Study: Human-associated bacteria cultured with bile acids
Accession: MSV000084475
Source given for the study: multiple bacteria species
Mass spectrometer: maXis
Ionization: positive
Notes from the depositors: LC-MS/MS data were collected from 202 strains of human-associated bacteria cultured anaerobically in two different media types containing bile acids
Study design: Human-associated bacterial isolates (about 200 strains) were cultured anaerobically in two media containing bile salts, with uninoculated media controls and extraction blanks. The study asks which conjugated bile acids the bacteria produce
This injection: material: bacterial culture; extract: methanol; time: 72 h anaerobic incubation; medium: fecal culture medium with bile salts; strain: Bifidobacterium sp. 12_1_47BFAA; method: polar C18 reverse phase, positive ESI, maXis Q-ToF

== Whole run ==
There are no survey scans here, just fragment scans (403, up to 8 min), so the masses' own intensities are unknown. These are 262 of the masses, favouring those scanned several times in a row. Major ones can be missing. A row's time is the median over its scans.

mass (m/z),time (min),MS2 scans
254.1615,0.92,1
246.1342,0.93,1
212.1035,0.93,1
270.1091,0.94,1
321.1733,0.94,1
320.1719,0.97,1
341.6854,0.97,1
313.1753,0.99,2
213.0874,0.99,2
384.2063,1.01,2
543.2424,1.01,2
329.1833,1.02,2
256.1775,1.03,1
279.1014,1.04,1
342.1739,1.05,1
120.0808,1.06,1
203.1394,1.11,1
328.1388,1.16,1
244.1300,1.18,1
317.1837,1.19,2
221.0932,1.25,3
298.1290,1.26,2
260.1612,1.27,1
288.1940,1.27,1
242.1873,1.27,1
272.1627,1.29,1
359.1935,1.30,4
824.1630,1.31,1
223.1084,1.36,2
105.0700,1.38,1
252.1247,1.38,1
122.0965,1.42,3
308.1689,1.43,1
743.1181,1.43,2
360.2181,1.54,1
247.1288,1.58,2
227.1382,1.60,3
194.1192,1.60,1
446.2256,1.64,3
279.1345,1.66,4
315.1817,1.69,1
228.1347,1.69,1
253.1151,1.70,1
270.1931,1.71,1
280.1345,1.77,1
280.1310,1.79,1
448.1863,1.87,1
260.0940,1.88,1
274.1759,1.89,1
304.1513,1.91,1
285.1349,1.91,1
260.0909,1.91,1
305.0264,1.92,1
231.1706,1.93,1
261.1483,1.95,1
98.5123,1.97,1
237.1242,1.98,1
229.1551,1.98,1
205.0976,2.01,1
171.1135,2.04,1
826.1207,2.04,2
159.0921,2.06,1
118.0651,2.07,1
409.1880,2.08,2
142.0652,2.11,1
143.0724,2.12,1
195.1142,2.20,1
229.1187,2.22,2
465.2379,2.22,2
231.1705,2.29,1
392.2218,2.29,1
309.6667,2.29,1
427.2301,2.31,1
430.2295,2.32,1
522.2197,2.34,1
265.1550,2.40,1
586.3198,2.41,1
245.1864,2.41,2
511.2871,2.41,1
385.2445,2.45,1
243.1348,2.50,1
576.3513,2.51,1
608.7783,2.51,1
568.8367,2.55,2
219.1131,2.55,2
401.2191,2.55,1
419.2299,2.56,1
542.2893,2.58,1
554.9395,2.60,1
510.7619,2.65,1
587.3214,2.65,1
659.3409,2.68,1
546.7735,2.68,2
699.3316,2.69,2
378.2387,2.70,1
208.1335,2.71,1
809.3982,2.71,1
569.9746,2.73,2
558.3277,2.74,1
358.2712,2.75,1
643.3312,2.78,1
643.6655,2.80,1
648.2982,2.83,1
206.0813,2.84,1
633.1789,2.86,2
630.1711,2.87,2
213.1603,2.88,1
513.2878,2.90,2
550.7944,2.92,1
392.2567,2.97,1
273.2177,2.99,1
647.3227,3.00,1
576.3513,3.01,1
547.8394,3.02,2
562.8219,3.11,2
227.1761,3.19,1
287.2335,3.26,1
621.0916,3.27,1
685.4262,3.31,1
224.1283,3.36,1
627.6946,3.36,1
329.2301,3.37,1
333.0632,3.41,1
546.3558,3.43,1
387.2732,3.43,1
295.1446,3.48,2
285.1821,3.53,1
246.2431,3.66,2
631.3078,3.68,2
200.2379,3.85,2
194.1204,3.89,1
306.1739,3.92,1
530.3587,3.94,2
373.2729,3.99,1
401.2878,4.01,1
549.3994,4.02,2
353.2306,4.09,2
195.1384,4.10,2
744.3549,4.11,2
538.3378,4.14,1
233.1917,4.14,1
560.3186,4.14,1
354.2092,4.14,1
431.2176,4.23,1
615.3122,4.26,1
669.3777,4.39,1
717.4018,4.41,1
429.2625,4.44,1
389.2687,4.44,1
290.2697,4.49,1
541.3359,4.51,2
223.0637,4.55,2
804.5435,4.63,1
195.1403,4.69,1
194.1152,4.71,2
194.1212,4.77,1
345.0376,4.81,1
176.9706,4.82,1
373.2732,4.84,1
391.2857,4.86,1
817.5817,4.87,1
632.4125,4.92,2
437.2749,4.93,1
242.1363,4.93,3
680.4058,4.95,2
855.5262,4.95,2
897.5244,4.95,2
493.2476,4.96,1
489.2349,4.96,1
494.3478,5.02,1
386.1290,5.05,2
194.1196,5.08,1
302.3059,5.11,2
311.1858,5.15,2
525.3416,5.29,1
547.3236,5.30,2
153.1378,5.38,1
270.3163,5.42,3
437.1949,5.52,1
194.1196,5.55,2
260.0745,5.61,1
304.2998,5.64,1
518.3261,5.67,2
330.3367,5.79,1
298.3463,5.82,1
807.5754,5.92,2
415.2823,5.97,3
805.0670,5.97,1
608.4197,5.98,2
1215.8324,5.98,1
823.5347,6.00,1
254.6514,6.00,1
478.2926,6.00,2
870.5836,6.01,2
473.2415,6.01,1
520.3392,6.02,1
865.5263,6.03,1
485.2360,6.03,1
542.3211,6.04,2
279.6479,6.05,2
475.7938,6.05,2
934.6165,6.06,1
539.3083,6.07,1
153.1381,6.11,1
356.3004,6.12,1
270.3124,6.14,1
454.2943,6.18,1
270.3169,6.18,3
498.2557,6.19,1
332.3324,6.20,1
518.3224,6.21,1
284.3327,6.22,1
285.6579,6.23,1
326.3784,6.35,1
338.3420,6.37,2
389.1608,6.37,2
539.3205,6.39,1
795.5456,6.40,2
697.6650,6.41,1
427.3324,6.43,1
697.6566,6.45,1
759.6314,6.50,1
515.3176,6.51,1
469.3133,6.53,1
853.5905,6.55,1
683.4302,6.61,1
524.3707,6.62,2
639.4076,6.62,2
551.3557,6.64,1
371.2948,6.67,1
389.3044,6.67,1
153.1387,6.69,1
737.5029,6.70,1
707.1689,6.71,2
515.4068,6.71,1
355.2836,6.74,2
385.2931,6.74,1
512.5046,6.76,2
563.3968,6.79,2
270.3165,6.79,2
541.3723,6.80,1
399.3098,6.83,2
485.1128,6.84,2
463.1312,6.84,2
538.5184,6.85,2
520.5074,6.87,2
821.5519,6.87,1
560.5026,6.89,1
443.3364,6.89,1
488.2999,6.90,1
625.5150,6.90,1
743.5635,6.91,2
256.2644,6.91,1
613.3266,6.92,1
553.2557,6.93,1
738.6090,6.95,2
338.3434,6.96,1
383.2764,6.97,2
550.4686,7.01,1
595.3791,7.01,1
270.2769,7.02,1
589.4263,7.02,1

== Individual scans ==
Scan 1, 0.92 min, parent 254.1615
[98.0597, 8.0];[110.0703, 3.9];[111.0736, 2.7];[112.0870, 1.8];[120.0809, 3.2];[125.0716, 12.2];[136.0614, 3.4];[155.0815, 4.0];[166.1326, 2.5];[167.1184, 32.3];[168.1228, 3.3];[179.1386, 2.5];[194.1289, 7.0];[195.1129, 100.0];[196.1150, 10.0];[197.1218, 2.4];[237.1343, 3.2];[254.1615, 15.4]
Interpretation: Tentatively Verpacamide A, NC(N)=NCCCC1NC(=O)C2CCCN2C1=O or a related isomer (C11H19N5O2, [M+H]+). Class: Carboxylic acids and derivatives.
Peaks: 254.1615 precursor; 195.1129 C10H15N2O2+; 194.1289 C10H16N3O+; 167.1184 C9H15N2O+; 155.0815 C7H11N2O2+; 125.0716 C6H9N2O+; 98.0597 C5H8NO+

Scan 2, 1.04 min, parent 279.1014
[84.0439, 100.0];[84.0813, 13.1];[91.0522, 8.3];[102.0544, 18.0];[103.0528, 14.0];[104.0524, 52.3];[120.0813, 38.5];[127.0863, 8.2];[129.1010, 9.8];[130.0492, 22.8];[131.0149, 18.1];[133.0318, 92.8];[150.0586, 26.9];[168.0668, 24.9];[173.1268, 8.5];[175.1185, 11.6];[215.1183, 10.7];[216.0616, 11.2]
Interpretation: [M+H]+ of C10H18N2O5S, probably gamma-Glutamylmethionine, CSCCC(NC(=O)CCC(N)C(=O)O)C(=O)O. Class: Carboxylic acids and derivatives.
Peaks: 150.0586 C5H12NO2S+; 133.0318 C5H9O2S+; 130.0492 C5H8NO3+; 127.0863 C6H11N2O+; 120.0813 C8H10N+; 104.0524 C4H10NS+; 102.0544 C4H8NO2+; 84.0813 C5H10N+; 84.0439 C4H6NO+
Candidates for C10H18N2O5S [M+H]+, with the chance of each: 73% gamma-Glutamylmethionine, CSCCC(NC(=O)CCC(N)C(=O)O)C(=O)O; 27% something else

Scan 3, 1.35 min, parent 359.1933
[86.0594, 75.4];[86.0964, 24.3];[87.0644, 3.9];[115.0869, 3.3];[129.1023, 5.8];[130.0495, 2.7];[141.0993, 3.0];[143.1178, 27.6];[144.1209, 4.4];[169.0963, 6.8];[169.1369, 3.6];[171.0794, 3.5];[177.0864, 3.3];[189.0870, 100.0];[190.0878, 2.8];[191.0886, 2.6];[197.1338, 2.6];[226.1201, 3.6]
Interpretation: Likely formula C15H26N4O6 ([M+H]+, ion C15H27N4O6+).
Peaks: 189.0870 C7H13N2O4+; 169.0963 C8H13N2O2+; 143.1178 C7H15N2O+; 129.1023 C6H13N2O+; 86.0964 C5H12N+; 86.0594 C4H8NO+
Candidates for C15H26N4O6 [M+H]+, with the chance of each: 10% CC(C)CC(NC(=O)CN)C(=O)N1CC(O)CC1C(=O)NCC(=O)O (in silico); 4% CCC(C)C(NC(=O)CN)C(=O)N1CC(O)CC1C(=O)NCC(=O)O (in silico); 86% something else

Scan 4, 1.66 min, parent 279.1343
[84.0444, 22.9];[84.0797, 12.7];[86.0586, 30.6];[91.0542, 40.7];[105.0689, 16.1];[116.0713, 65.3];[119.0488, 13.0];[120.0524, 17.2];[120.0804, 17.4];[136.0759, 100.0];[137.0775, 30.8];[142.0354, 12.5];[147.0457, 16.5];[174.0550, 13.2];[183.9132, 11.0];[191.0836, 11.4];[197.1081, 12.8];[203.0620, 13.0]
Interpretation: Likely formula C14H18N2O4 ([M+H]+, ion C14H19N2O4+).
Peaks: 197.1081 C13H13N2+; 174.0550 C10H8NO2+; 136.0759 C8H10NO+; 120.0804 C8H10N+; 119.0488 C8H7O+; 116.0713 C5H10NO2+; 105.0689 C8H9+; 91.0542 C7H7+; 84.0444 C4H6NO+

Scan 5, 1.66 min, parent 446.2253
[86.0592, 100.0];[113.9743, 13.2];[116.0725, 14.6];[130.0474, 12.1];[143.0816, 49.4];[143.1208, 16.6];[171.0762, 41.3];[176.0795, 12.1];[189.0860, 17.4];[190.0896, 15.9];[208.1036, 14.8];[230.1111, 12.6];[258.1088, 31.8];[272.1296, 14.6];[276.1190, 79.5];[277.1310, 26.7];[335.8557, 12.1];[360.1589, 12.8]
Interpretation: Likely formula C18H31N5O8 ([M+H]+, ion C18H32N5O8+). This scan alone may not settle the call.
Peaks: 277.1310 C15H19NO4+•; 276.1190 C10H18N3O6+; 272.1296 C16H18NO3+; 258.1088 C10H16N3O5+; 208.1036 C5H14N5O4+; 189.0860 C7H13N2O4+; 171.0762 C7H11N2O3+; 143.0816 C6H11N2O2+; 86.0592 C4H8NO+
Candidates for C18H31N5O8 [M+H]+, with the chance of each: 7% CC(C)CC(NC(=O)CN)C(=O)N1CC(O)CC1C(=O)NCC(=O)NC(CO)C(=O)O (in silico); 3% CCC(C)C(NC(=O)CN)C(=O)N1CC(O)CC1C(=O)NCC(=O)NC(CO)C(=O)O (in silico); 90% something else

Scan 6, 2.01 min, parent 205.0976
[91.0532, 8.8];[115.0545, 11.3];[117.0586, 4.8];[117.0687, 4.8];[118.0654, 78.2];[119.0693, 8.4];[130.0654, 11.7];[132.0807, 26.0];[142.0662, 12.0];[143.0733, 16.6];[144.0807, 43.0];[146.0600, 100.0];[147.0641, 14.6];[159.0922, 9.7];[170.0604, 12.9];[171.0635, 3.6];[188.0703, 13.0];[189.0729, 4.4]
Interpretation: Putatively Tryptophan (C11H12N2O2, [M+H]+): NC(Cc1c[nH]c2ccccc12)C(=O)O.
Peaks: 188.0703 C11H10NO2+; 170.0604 C11H8NO+; 159.0922 C10H11N2+ tryptophan immonium; 146.0600 C9H8NO+; 144.0807 C10H10N+; 143.0733 C10H9N+•; 132.0807 C9H10N+; 130.0654 C9H8N+ indolylmethyl (quinolinium); 118.0654 C8H8N+; 115.0545 C9H7+

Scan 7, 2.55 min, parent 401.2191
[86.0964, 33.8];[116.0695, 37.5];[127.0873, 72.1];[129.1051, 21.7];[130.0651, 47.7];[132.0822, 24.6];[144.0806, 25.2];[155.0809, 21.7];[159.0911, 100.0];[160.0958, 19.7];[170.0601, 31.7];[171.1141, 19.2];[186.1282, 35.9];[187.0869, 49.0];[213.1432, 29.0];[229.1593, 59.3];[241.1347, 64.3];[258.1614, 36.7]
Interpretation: [M+H]+ of C21H28N4O4; probably CC(C)C(NC(=O)C(N)Cc1c[nH]c2ccccc12)C(=O)N1CCCC1C(=O)O or a near isomer. Class: Carboxylic acids and derivatives.
Peaks: 241.1347 C15H17N2O+; 229.1593 C16H21O+; 187.0869 C11H11N2O+; 186.1282 C13H16N+; 170.0601 C11H8NO+; 159.0911 C10H11N2+; 155.0809 C7H11N2O2+; 144.0806 C10H10N+; 130.0651 C9H8N+; 127.0873 C6H11N2O+; 86.0964 C5H12N+

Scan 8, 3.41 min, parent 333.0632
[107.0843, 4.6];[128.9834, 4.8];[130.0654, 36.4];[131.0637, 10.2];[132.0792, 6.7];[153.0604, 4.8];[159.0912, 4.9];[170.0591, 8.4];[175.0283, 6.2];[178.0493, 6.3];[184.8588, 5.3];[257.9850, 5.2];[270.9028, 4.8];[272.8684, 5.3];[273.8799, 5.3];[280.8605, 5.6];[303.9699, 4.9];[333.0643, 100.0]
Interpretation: [M+Na]+ of C12H14N4O4S; probably Sulfadimethoxine, COc1cc(NS(=O)(=O)c2ccc(N)cc2)nc(OC)n1 or a near isomer. This ion alone may not settle the call.
Peaks: 333.0643 precursor; 178.0493 C9H8NO3+; 159.0912 C10H11N2+; 153.0604 C8H11NS+•; 132.0792 C7H11NNa+; 131.0637 C5H11N2S+; 130.0654 C9H8N+

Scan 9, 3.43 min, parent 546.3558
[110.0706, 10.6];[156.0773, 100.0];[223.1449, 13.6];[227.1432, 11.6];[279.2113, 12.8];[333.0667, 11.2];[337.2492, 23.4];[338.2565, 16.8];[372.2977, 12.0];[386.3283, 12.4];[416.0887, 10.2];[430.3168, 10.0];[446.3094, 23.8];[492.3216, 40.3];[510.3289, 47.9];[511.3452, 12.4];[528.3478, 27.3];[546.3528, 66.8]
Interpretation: Tentatively His-CA, CC(CCC(=O)NC(Cc1cnc[nH]1)C(=O)O)C1CCC2C3C(O)CC4CC(O)CCC4(C)C3CC(O)C12C or a related isomer (C30H47N3O6, [M+H]+).
Peaks: 546.3528 precursor; 492.3216 C30H42N3O3+; 430.3168 C23H44NO6+; 386.3283 C22H44NO4+; 338.2565 C19H34N2O3+•; 337.2492 C19H33N2O3+; 279.2113 C21H27+; 227.1432 C16H19O+; 223.1449 C12H19N2O2+; 156.0773 C6H10N3O2+; 110.0706 C5H8N3+

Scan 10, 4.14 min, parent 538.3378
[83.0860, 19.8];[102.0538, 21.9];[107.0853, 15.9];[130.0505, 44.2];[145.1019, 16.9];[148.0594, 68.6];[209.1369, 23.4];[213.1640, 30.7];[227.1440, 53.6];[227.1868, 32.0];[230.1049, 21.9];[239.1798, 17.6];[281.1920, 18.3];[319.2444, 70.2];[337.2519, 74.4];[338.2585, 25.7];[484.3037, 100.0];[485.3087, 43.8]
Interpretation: [M+H]+ of C29H47NO8; probably Glu-CA, CC(CCC(=O)NC(CCC(=O)O)C(=O)O)C1CCC2C3C(O)CC4CC(O)CCC4(C)C3CC(O)C12C or a near isomer. Class: Steroids and steroid derivatives.
Peaks: 484.3037 C29H42NO5+; 338.2585 C24H34O+•; 239.1798 C18H23+; 227.1440 C16H19O+; 213.1640 C16H21+; 145.1019 C11H13+; 130.0505 C5H8NO3+; 107.0853 C8H11+; 83.0860 C6H11+
Candidates for C29H47NO8 [M+H]+, with the chance of each: 45% Glu-CA, CC(CCC(=O)NC(CCC(=O)O)C(=O)O)C1CCC2C3C(O)CC4CC(O)CCC4(C)C3CC(O)C12C; 3% COC(=O)C(CC(=O)O)NC(=O)CCC(C)C1CCC2C3C(O)CC4CC(O)CCC4(C)C3CC(O)C12C (in silico); 52% something else

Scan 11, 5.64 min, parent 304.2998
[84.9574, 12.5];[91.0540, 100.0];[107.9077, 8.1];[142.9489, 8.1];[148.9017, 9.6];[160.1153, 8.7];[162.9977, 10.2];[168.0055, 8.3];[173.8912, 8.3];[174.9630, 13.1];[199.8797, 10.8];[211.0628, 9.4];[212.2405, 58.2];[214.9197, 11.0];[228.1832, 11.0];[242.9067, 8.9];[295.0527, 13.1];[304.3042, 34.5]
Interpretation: Tentatively Benzododecinium, CCCCCCCCCCCC[N+](C)(C)Cc1ccccc1 or a related isomer (C21H38N, [M]+). Some main peaks are unassigned, so the spectrum may be mixed.

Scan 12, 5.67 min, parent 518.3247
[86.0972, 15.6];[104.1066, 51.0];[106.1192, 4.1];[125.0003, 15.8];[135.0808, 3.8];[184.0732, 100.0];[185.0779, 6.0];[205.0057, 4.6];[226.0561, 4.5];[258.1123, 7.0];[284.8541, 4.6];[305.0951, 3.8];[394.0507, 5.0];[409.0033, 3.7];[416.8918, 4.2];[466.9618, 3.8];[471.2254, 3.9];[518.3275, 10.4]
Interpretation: lysophosphatidylcholine; LPC 18:3; C26H48NO7P; [M+H]+.
Peaks: 518.3275 precursor; 258.1123 C15H16NO3+; 205.0057 C10H6O3P+; 184.0732 C5H15NO4P+; 125.0003 C2H6O4P+; 104.1066 C5H14NO+; 86.0972 C5H12N+

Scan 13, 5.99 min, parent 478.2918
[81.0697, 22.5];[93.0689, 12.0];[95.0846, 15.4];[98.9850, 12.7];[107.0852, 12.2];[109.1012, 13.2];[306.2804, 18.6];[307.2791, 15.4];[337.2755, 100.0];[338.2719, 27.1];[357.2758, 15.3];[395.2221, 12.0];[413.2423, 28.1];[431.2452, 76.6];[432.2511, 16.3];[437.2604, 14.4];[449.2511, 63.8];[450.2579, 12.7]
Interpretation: Lipid: LPE 18:2 (C23H44NO7P, [M+H]+).
Peaks: 431.2452 C21H38NO6P+•; 395.2221 C21H34NO4P+•; 337.2755 C21H37O3+; 306.2804 C20H36NO+; 109.1012 C8H13+; 107.0852 C8H11+; 98.9850 H4O4P+; 95.0846 C7H11+; 93.0689 C7H9+; 81.0697 C6H9+

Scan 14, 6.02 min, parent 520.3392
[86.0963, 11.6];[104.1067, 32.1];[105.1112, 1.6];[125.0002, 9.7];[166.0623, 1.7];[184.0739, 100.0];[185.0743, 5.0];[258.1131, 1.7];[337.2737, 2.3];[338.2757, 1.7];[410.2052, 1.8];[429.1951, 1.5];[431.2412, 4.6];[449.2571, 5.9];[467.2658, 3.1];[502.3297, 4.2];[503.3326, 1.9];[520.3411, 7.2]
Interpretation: [M+H]+ of LPC 18:2, C26H50NO7P (rule-based lipid annotation).
Peaks: 520.3411 precursor; 502.3297 C26H49NO6P+; 184.0739 C5H15NO4P+; 125.0002 C2H6O4P+; 104.1067 C5H14NO+; 86.0963 C5H12N+

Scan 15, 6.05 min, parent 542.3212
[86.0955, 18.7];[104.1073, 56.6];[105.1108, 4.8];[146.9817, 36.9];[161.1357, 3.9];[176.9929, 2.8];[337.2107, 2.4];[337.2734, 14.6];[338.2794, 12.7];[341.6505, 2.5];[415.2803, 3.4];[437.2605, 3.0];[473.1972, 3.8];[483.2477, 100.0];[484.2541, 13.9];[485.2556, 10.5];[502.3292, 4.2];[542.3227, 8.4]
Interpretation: Elutes with scan 14, and together they fit one molecule, C26H50NO7P, as [M+H]+ there and [M+Na]+ here. That would make the ion C26H50NNaO7P+.
Peaks: 483.2477 C23H41NaO7P+; 337.2734 C21H37O3+; 146.9817 C2H5NaO4P+; 104.1073 C5H14NO+; 86.0955 C5H12N+

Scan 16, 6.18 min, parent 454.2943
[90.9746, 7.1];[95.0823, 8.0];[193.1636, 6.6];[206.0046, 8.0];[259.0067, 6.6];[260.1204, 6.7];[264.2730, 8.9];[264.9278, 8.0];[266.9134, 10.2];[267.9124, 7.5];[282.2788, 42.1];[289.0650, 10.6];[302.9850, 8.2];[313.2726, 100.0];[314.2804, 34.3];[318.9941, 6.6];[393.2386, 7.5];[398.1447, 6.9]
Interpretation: LPE 16:0, C21H44NO7P, [M+H]+; lysophosphatidylethanolamine by its class-specific fragments. Branching and the place of the chain on the backbone are not determined.
Peaks: 393.2386 C19H38O6P+; 313.2726 C19H37O3+; 282.2788 C18H36NO+

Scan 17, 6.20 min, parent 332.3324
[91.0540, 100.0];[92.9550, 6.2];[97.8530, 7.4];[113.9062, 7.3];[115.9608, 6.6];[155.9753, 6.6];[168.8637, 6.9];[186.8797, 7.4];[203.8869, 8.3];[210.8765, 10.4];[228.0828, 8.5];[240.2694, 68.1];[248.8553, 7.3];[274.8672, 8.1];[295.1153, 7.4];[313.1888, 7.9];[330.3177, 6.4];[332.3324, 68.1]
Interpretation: Tentatively Benzyl-dimethyl-tetradecylammonium, CCCCCCCCCCCCCC[N+](C)(C)Cc1ccccc1 or a related isomer (C23H42N, [M]+). Class: Benzene and substituted derivatives.
Peaks: 332.3324 precursor; 240.2694 C16H34N+; 91.0540 C7H7+

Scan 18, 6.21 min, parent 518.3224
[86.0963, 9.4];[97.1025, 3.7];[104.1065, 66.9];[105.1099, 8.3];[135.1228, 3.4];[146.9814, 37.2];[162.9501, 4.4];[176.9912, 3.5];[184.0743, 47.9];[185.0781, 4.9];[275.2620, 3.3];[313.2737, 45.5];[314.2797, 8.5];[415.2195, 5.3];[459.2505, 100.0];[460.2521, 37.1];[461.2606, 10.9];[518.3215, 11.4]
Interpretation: C24H50NO7P, [M+Na]+: LPC 16:0 or an isomer (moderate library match).
Peaks: 518.3215 precursor; 459.2505 C21H41NaO7P+; 415.2195 C19H37NaO6P+; 313.2737 C19H37O3+; 146.9814 C2H5NaO4P+; 104.1065 C5H14NO+; 86.0963 C5H12N+

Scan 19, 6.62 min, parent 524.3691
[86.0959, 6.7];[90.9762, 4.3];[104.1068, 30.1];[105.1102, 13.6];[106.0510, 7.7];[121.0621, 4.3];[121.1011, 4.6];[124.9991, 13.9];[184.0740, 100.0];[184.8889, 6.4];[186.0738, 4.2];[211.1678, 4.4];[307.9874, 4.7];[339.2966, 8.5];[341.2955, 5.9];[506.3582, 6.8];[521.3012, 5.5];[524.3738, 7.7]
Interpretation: LPC 18:0, C26H54NO7P, [M+H]+; lysophosphatidylcholine by its class-specific fragments.
Peaks: 524.3738 precursor; 506.3582 C26H53NO6P+; 184.0740 C5H15NO4P+; 124.9991 C2H6O4P+; 121.1011 C9H13+; 104.1068 C5H14NO+; 86.0959 C5H12N+

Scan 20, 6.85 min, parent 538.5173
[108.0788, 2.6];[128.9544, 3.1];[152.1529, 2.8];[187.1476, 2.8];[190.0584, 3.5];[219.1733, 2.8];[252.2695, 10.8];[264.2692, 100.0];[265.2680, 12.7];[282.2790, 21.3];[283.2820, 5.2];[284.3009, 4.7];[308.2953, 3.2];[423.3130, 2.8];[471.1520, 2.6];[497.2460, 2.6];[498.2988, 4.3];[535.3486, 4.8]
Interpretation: Fragments are those of a ceramide. Mass fits Cer 18:1;O2/16:0, C34H67NO3, as [M+H]+.
Peaks: 282.2790 C18H36NO+; 264.2692 C18H34N+; 252.2695 C17H34N+

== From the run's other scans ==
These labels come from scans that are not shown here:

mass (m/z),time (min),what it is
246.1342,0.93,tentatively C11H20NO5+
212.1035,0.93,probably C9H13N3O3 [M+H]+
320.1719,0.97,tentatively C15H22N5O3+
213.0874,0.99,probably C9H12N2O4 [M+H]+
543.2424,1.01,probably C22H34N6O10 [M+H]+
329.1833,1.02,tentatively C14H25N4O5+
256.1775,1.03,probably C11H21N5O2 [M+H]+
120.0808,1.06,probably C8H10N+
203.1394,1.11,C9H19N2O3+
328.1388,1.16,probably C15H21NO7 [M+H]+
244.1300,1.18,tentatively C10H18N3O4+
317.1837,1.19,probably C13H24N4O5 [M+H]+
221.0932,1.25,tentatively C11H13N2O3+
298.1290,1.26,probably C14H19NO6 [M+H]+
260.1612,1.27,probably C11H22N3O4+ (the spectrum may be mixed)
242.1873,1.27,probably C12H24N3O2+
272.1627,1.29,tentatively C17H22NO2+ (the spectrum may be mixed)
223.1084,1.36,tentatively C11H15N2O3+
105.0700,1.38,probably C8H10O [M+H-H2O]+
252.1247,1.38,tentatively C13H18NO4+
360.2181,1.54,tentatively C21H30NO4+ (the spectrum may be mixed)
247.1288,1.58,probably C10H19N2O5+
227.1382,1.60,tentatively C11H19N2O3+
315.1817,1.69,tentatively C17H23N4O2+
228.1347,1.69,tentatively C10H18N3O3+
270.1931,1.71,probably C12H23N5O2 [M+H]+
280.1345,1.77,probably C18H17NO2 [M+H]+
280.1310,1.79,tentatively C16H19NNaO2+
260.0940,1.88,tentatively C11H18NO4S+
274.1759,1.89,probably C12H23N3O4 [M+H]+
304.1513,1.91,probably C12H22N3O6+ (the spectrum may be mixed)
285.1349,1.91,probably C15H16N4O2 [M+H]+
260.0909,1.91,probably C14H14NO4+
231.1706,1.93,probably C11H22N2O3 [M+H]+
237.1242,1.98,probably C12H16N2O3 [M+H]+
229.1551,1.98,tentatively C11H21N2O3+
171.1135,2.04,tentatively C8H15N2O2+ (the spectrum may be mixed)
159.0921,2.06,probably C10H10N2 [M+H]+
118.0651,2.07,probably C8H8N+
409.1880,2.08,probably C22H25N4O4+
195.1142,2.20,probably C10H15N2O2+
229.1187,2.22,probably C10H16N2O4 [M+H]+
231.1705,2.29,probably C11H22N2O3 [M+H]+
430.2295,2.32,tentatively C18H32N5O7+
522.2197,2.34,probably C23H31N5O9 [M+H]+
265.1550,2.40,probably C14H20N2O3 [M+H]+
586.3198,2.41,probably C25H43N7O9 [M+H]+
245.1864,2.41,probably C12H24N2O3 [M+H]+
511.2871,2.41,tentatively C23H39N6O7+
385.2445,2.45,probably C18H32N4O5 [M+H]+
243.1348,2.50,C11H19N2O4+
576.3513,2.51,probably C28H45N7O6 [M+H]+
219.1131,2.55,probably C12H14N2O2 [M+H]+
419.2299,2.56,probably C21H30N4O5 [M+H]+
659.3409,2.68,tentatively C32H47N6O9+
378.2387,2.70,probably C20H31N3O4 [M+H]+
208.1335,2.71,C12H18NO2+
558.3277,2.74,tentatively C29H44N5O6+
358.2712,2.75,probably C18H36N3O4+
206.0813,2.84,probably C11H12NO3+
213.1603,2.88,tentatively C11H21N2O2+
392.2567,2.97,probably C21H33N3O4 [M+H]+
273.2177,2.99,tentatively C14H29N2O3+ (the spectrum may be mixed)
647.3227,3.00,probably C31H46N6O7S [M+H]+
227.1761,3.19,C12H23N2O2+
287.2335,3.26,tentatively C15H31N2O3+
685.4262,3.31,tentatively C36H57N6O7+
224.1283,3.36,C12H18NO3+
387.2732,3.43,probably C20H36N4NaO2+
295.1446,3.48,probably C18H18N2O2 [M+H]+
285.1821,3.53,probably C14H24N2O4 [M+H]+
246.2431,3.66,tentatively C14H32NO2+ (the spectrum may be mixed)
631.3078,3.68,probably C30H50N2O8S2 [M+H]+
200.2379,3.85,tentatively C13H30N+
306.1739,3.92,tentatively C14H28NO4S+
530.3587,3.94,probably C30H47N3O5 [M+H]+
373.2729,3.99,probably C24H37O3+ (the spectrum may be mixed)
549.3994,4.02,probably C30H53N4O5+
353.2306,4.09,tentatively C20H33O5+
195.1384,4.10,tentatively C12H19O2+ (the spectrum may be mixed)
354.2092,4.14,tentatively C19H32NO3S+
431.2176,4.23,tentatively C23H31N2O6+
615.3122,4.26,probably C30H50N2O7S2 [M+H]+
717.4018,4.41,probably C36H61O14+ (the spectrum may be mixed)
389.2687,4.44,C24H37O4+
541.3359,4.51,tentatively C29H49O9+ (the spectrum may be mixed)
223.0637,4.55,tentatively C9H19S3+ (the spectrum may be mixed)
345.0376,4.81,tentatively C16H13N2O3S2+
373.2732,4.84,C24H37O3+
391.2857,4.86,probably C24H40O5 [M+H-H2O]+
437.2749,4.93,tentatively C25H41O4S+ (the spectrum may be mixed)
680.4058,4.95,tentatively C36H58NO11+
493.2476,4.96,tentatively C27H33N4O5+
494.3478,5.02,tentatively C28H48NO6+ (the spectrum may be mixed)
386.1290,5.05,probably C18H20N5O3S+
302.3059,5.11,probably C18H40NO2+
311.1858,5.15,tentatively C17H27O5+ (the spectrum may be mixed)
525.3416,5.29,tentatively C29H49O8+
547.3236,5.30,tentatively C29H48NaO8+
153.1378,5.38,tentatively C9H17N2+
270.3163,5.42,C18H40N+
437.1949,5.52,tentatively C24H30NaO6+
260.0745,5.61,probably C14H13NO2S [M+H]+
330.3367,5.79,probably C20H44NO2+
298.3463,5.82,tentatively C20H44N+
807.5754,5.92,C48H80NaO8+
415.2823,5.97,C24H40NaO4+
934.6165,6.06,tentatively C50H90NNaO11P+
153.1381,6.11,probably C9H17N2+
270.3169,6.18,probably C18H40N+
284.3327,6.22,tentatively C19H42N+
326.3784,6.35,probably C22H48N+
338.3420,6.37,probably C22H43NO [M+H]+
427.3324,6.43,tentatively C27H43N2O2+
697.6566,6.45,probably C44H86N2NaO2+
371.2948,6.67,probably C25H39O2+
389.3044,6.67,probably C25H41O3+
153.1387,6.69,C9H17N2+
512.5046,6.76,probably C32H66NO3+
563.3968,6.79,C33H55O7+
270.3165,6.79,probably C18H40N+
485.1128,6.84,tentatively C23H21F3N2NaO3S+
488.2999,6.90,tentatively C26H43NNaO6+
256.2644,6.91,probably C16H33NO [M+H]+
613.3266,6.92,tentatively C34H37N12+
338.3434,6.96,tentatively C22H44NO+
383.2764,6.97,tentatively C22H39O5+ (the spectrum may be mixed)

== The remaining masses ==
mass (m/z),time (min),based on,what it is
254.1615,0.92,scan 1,"tentatively Verpacamide A or an isomer, C11H19N5O2 [M+H]+"
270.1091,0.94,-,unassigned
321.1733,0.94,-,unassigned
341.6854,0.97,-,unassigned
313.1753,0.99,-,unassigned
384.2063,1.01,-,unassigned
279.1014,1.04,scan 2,"likely gamma-Glutamylmethionine, C10H18N2O5S [M+H]+"
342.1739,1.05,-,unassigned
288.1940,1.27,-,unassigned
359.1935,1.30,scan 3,probably C15H26N4O6 [M+H]+
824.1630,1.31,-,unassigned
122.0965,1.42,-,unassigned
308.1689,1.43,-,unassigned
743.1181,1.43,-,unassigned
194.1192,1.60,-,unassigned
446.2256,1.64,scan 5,probably C18H31N5O8 [M+H]+
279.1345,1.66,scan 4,probably C14H18N2O4 [M+H]+
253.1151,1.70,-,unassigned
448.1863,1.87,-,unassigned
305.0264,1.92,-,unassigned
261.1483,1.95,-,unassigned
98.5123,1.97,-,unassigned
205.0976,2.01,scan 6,"putatively Tryptophan, C11H12N2O2 [M+H]+"
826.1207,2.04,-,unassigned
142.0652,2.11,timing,probably [M+H-NH3]+ of the molecule that gives 159.0921 (C10H10N2)
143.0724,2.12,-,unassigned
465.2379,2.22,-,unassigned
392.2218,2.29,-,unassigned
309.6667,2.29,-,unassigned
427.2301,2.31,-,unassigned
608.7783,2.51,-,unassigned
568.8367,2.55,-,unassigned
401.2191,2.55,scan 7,"likely CC(C)C(NC(=O)C(N)Cc1c[nH]c2ccccc12)C(=O)N1CCCC1C(=O)O or an isomer, C21H28N4O4 [M+H]+"
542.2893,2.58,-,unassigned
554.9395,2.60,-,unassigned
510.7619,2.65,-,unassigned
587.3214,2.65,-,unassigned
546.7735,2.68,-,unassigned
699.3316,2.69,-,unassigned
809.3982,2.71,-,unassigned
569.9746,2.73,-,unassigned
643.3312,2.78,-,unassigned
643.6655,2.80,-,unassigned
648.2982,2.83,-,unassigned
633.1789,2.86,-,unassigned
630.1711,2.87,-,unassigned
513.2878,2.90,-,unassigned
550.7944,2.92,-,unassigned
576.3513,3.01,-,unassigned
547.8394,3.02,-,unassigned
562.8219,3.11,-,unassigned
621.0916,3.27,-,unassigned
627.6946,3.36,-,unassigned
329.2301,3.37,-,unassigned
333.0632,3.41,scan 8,"likely Sulfadimethoxine or an isomer, C12H14N4O4S [M+Na]+, often an added standard"
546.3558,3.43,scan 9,"tentatively His-CA or an isomer, C30H47N3O6 [M+H]+"
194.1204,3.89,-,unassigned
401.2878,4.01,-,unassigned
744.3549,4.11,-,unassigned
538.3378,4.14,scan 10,"likely Glu-CA or an isomer, C29H47NO8 [M+H]+"
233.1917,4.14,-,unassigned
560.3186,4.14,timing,probably [M+Na]+ of the molecule that gives 538.3378 (likely Glu-CA or an isomer)
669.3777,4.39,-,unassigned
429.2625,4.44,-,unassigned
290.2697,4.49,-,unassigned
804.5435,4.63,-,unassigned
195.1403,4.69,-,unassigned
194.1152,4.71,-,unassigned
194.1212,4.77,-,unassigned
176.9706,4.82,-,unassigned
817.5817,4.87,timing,probably [2M+H]+ of the molecule that gives 391.2857 (C24H40O5)
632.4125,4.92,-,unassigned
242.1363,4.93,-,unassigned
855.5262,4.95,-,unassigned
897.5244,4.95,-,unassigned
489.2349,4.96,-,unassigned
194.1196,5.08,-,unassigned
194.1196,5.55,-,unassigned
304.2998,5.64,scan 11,"tentatively Benzododecinium or an isomer, C21H38N [M]+ (the spectrum may be mixed), usually a lab contaminant"
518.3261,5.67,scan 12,"LPC 18:3, C26H48NO7P [M+H]+"
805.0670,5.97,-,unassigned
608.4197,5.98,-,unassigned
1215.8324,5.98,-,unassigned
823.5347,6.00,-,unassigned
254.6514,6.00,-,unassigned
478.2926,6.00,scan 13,"LPE 18:2, C23H44NO7P [M+H]+"
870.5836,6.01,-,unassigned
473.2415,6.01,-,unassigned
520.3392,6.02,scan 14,"LPC 18:2, C26H50NO7P [M+H]+"
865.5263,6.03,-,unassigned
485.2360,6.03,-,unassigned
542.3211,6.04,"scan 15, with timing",probably [M+Na]+ of the molecule that gives 520.3392 (LPC 18:2)
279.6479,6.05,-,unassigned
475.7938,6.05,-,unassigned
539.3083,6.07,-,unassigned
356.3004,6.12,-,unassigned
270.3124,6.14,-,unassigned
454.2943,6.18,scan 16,"LPE 16:0, C21H44NO7P [M+H]+"
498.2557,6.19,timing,probably [M+2Na-H]+ of the molecule that gives 454.2943 (LPE 16:0)
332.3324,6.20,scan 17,"tentatively Benzyl-dimethyl-tetradecylammonium or an isomer, C23H42N [M]+, usually a lab contaminant"
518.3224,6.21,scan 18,"tentatively LPC 16:0 or an isomer, C24H50NO7P [M+Na]+"
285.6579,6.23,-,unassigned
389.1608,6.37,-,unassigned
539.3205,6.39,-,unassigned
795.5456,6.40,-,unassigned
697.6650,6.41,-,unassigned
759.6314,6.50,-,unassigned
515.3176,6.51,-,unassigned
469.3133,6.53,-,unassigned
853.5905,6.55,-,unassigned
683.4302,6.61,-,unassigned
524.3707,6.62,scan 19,"LPC 18:0, C26H54NO7P [M+H]+"
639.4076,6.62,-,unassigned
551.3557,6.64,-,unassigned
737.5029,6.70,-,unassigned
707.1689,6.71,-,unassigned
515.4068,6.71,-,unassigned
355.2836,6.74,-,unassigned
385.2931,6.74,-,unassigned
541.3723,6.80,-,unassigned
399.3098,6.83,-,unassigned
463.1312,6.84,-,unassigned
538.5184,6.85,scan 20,"Cer 18:1;O2/16:0, C34H67NO3 [M+H]+"
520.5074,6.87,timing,probably [M+H-H2O]+ of the molecule that gives 538.5184 (Cer 18:1;O2/16:0)
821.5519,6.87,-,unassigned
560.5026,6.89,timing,probably [M+Na]+ of the molecule that gives 538.5184 (Cer 18:1;O2/16:0)
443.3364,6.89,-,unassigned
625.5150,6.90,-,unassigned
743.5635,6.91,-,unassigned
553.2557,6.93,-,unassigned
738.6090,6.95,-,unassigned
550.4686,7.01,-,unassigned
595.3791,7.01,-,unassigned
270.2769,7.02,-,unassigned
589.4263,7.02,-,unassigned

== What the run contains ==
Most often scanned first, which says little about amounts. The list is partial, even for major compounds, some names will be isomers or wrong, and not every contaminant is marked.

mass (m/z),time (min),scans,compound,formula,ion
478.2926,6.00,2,LPE 18:2,C23H44NO7P,[M+H]+
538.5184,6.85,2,Cer 18:1;O2/16:0,C34H67NO3,[M+H]+
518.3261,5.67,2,LPC 18:3,C26H48NO7P,[M+H]+
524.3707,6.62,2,LPC 18:0,C26H54NO7P,[M+H]+
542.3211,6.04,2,LPC 18:2,C26H50NO7P,probably [M+Na]+
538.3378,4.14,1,likely Glu-CA or an isomer,C29H47NO8,[M+H]+
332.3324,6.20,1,"tentatively Benzyl-dimethyl-tetradecylammonium or an isomer, usually a lab contaminant",C23H42N,[M]+
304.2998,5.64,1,"tentatively Benzododecinium or an isomer (the spectrum may be mixed), usually a lab contaminant",C21H38N,[M]+
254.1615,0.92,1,tentatively Verpacamide A or an isomer,C11H19N5O2,[M+H]+
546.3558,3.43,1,tentatively His-CA or an isomer,C30H47N3O6,[M+H]+
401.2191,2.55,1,likely CC(C)C(NC(=O)C(N)Cc1c[nH]c2ccccc12)C(=O)N1CCCC1C(=O)O or an isomer,C21H28N4O4,[M+H]+
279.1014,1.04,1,likely gamma-Glutamylmethionine,C10H18N2O5S,[M+H]+
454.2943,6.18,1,LPE 16:0,C21H44NO7P,[M+H]+
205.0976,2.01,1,putatively Tryptophan,C11H12N2O2,[M+H]+
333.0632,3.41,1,"likely Sulfadimethoxine or an isomer, often an added standard",C12H14N4O4S,[M+Na]+
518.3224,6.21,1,tentatively LPC 16:0 or an isomer,C24H50NO7P,[M+Na]+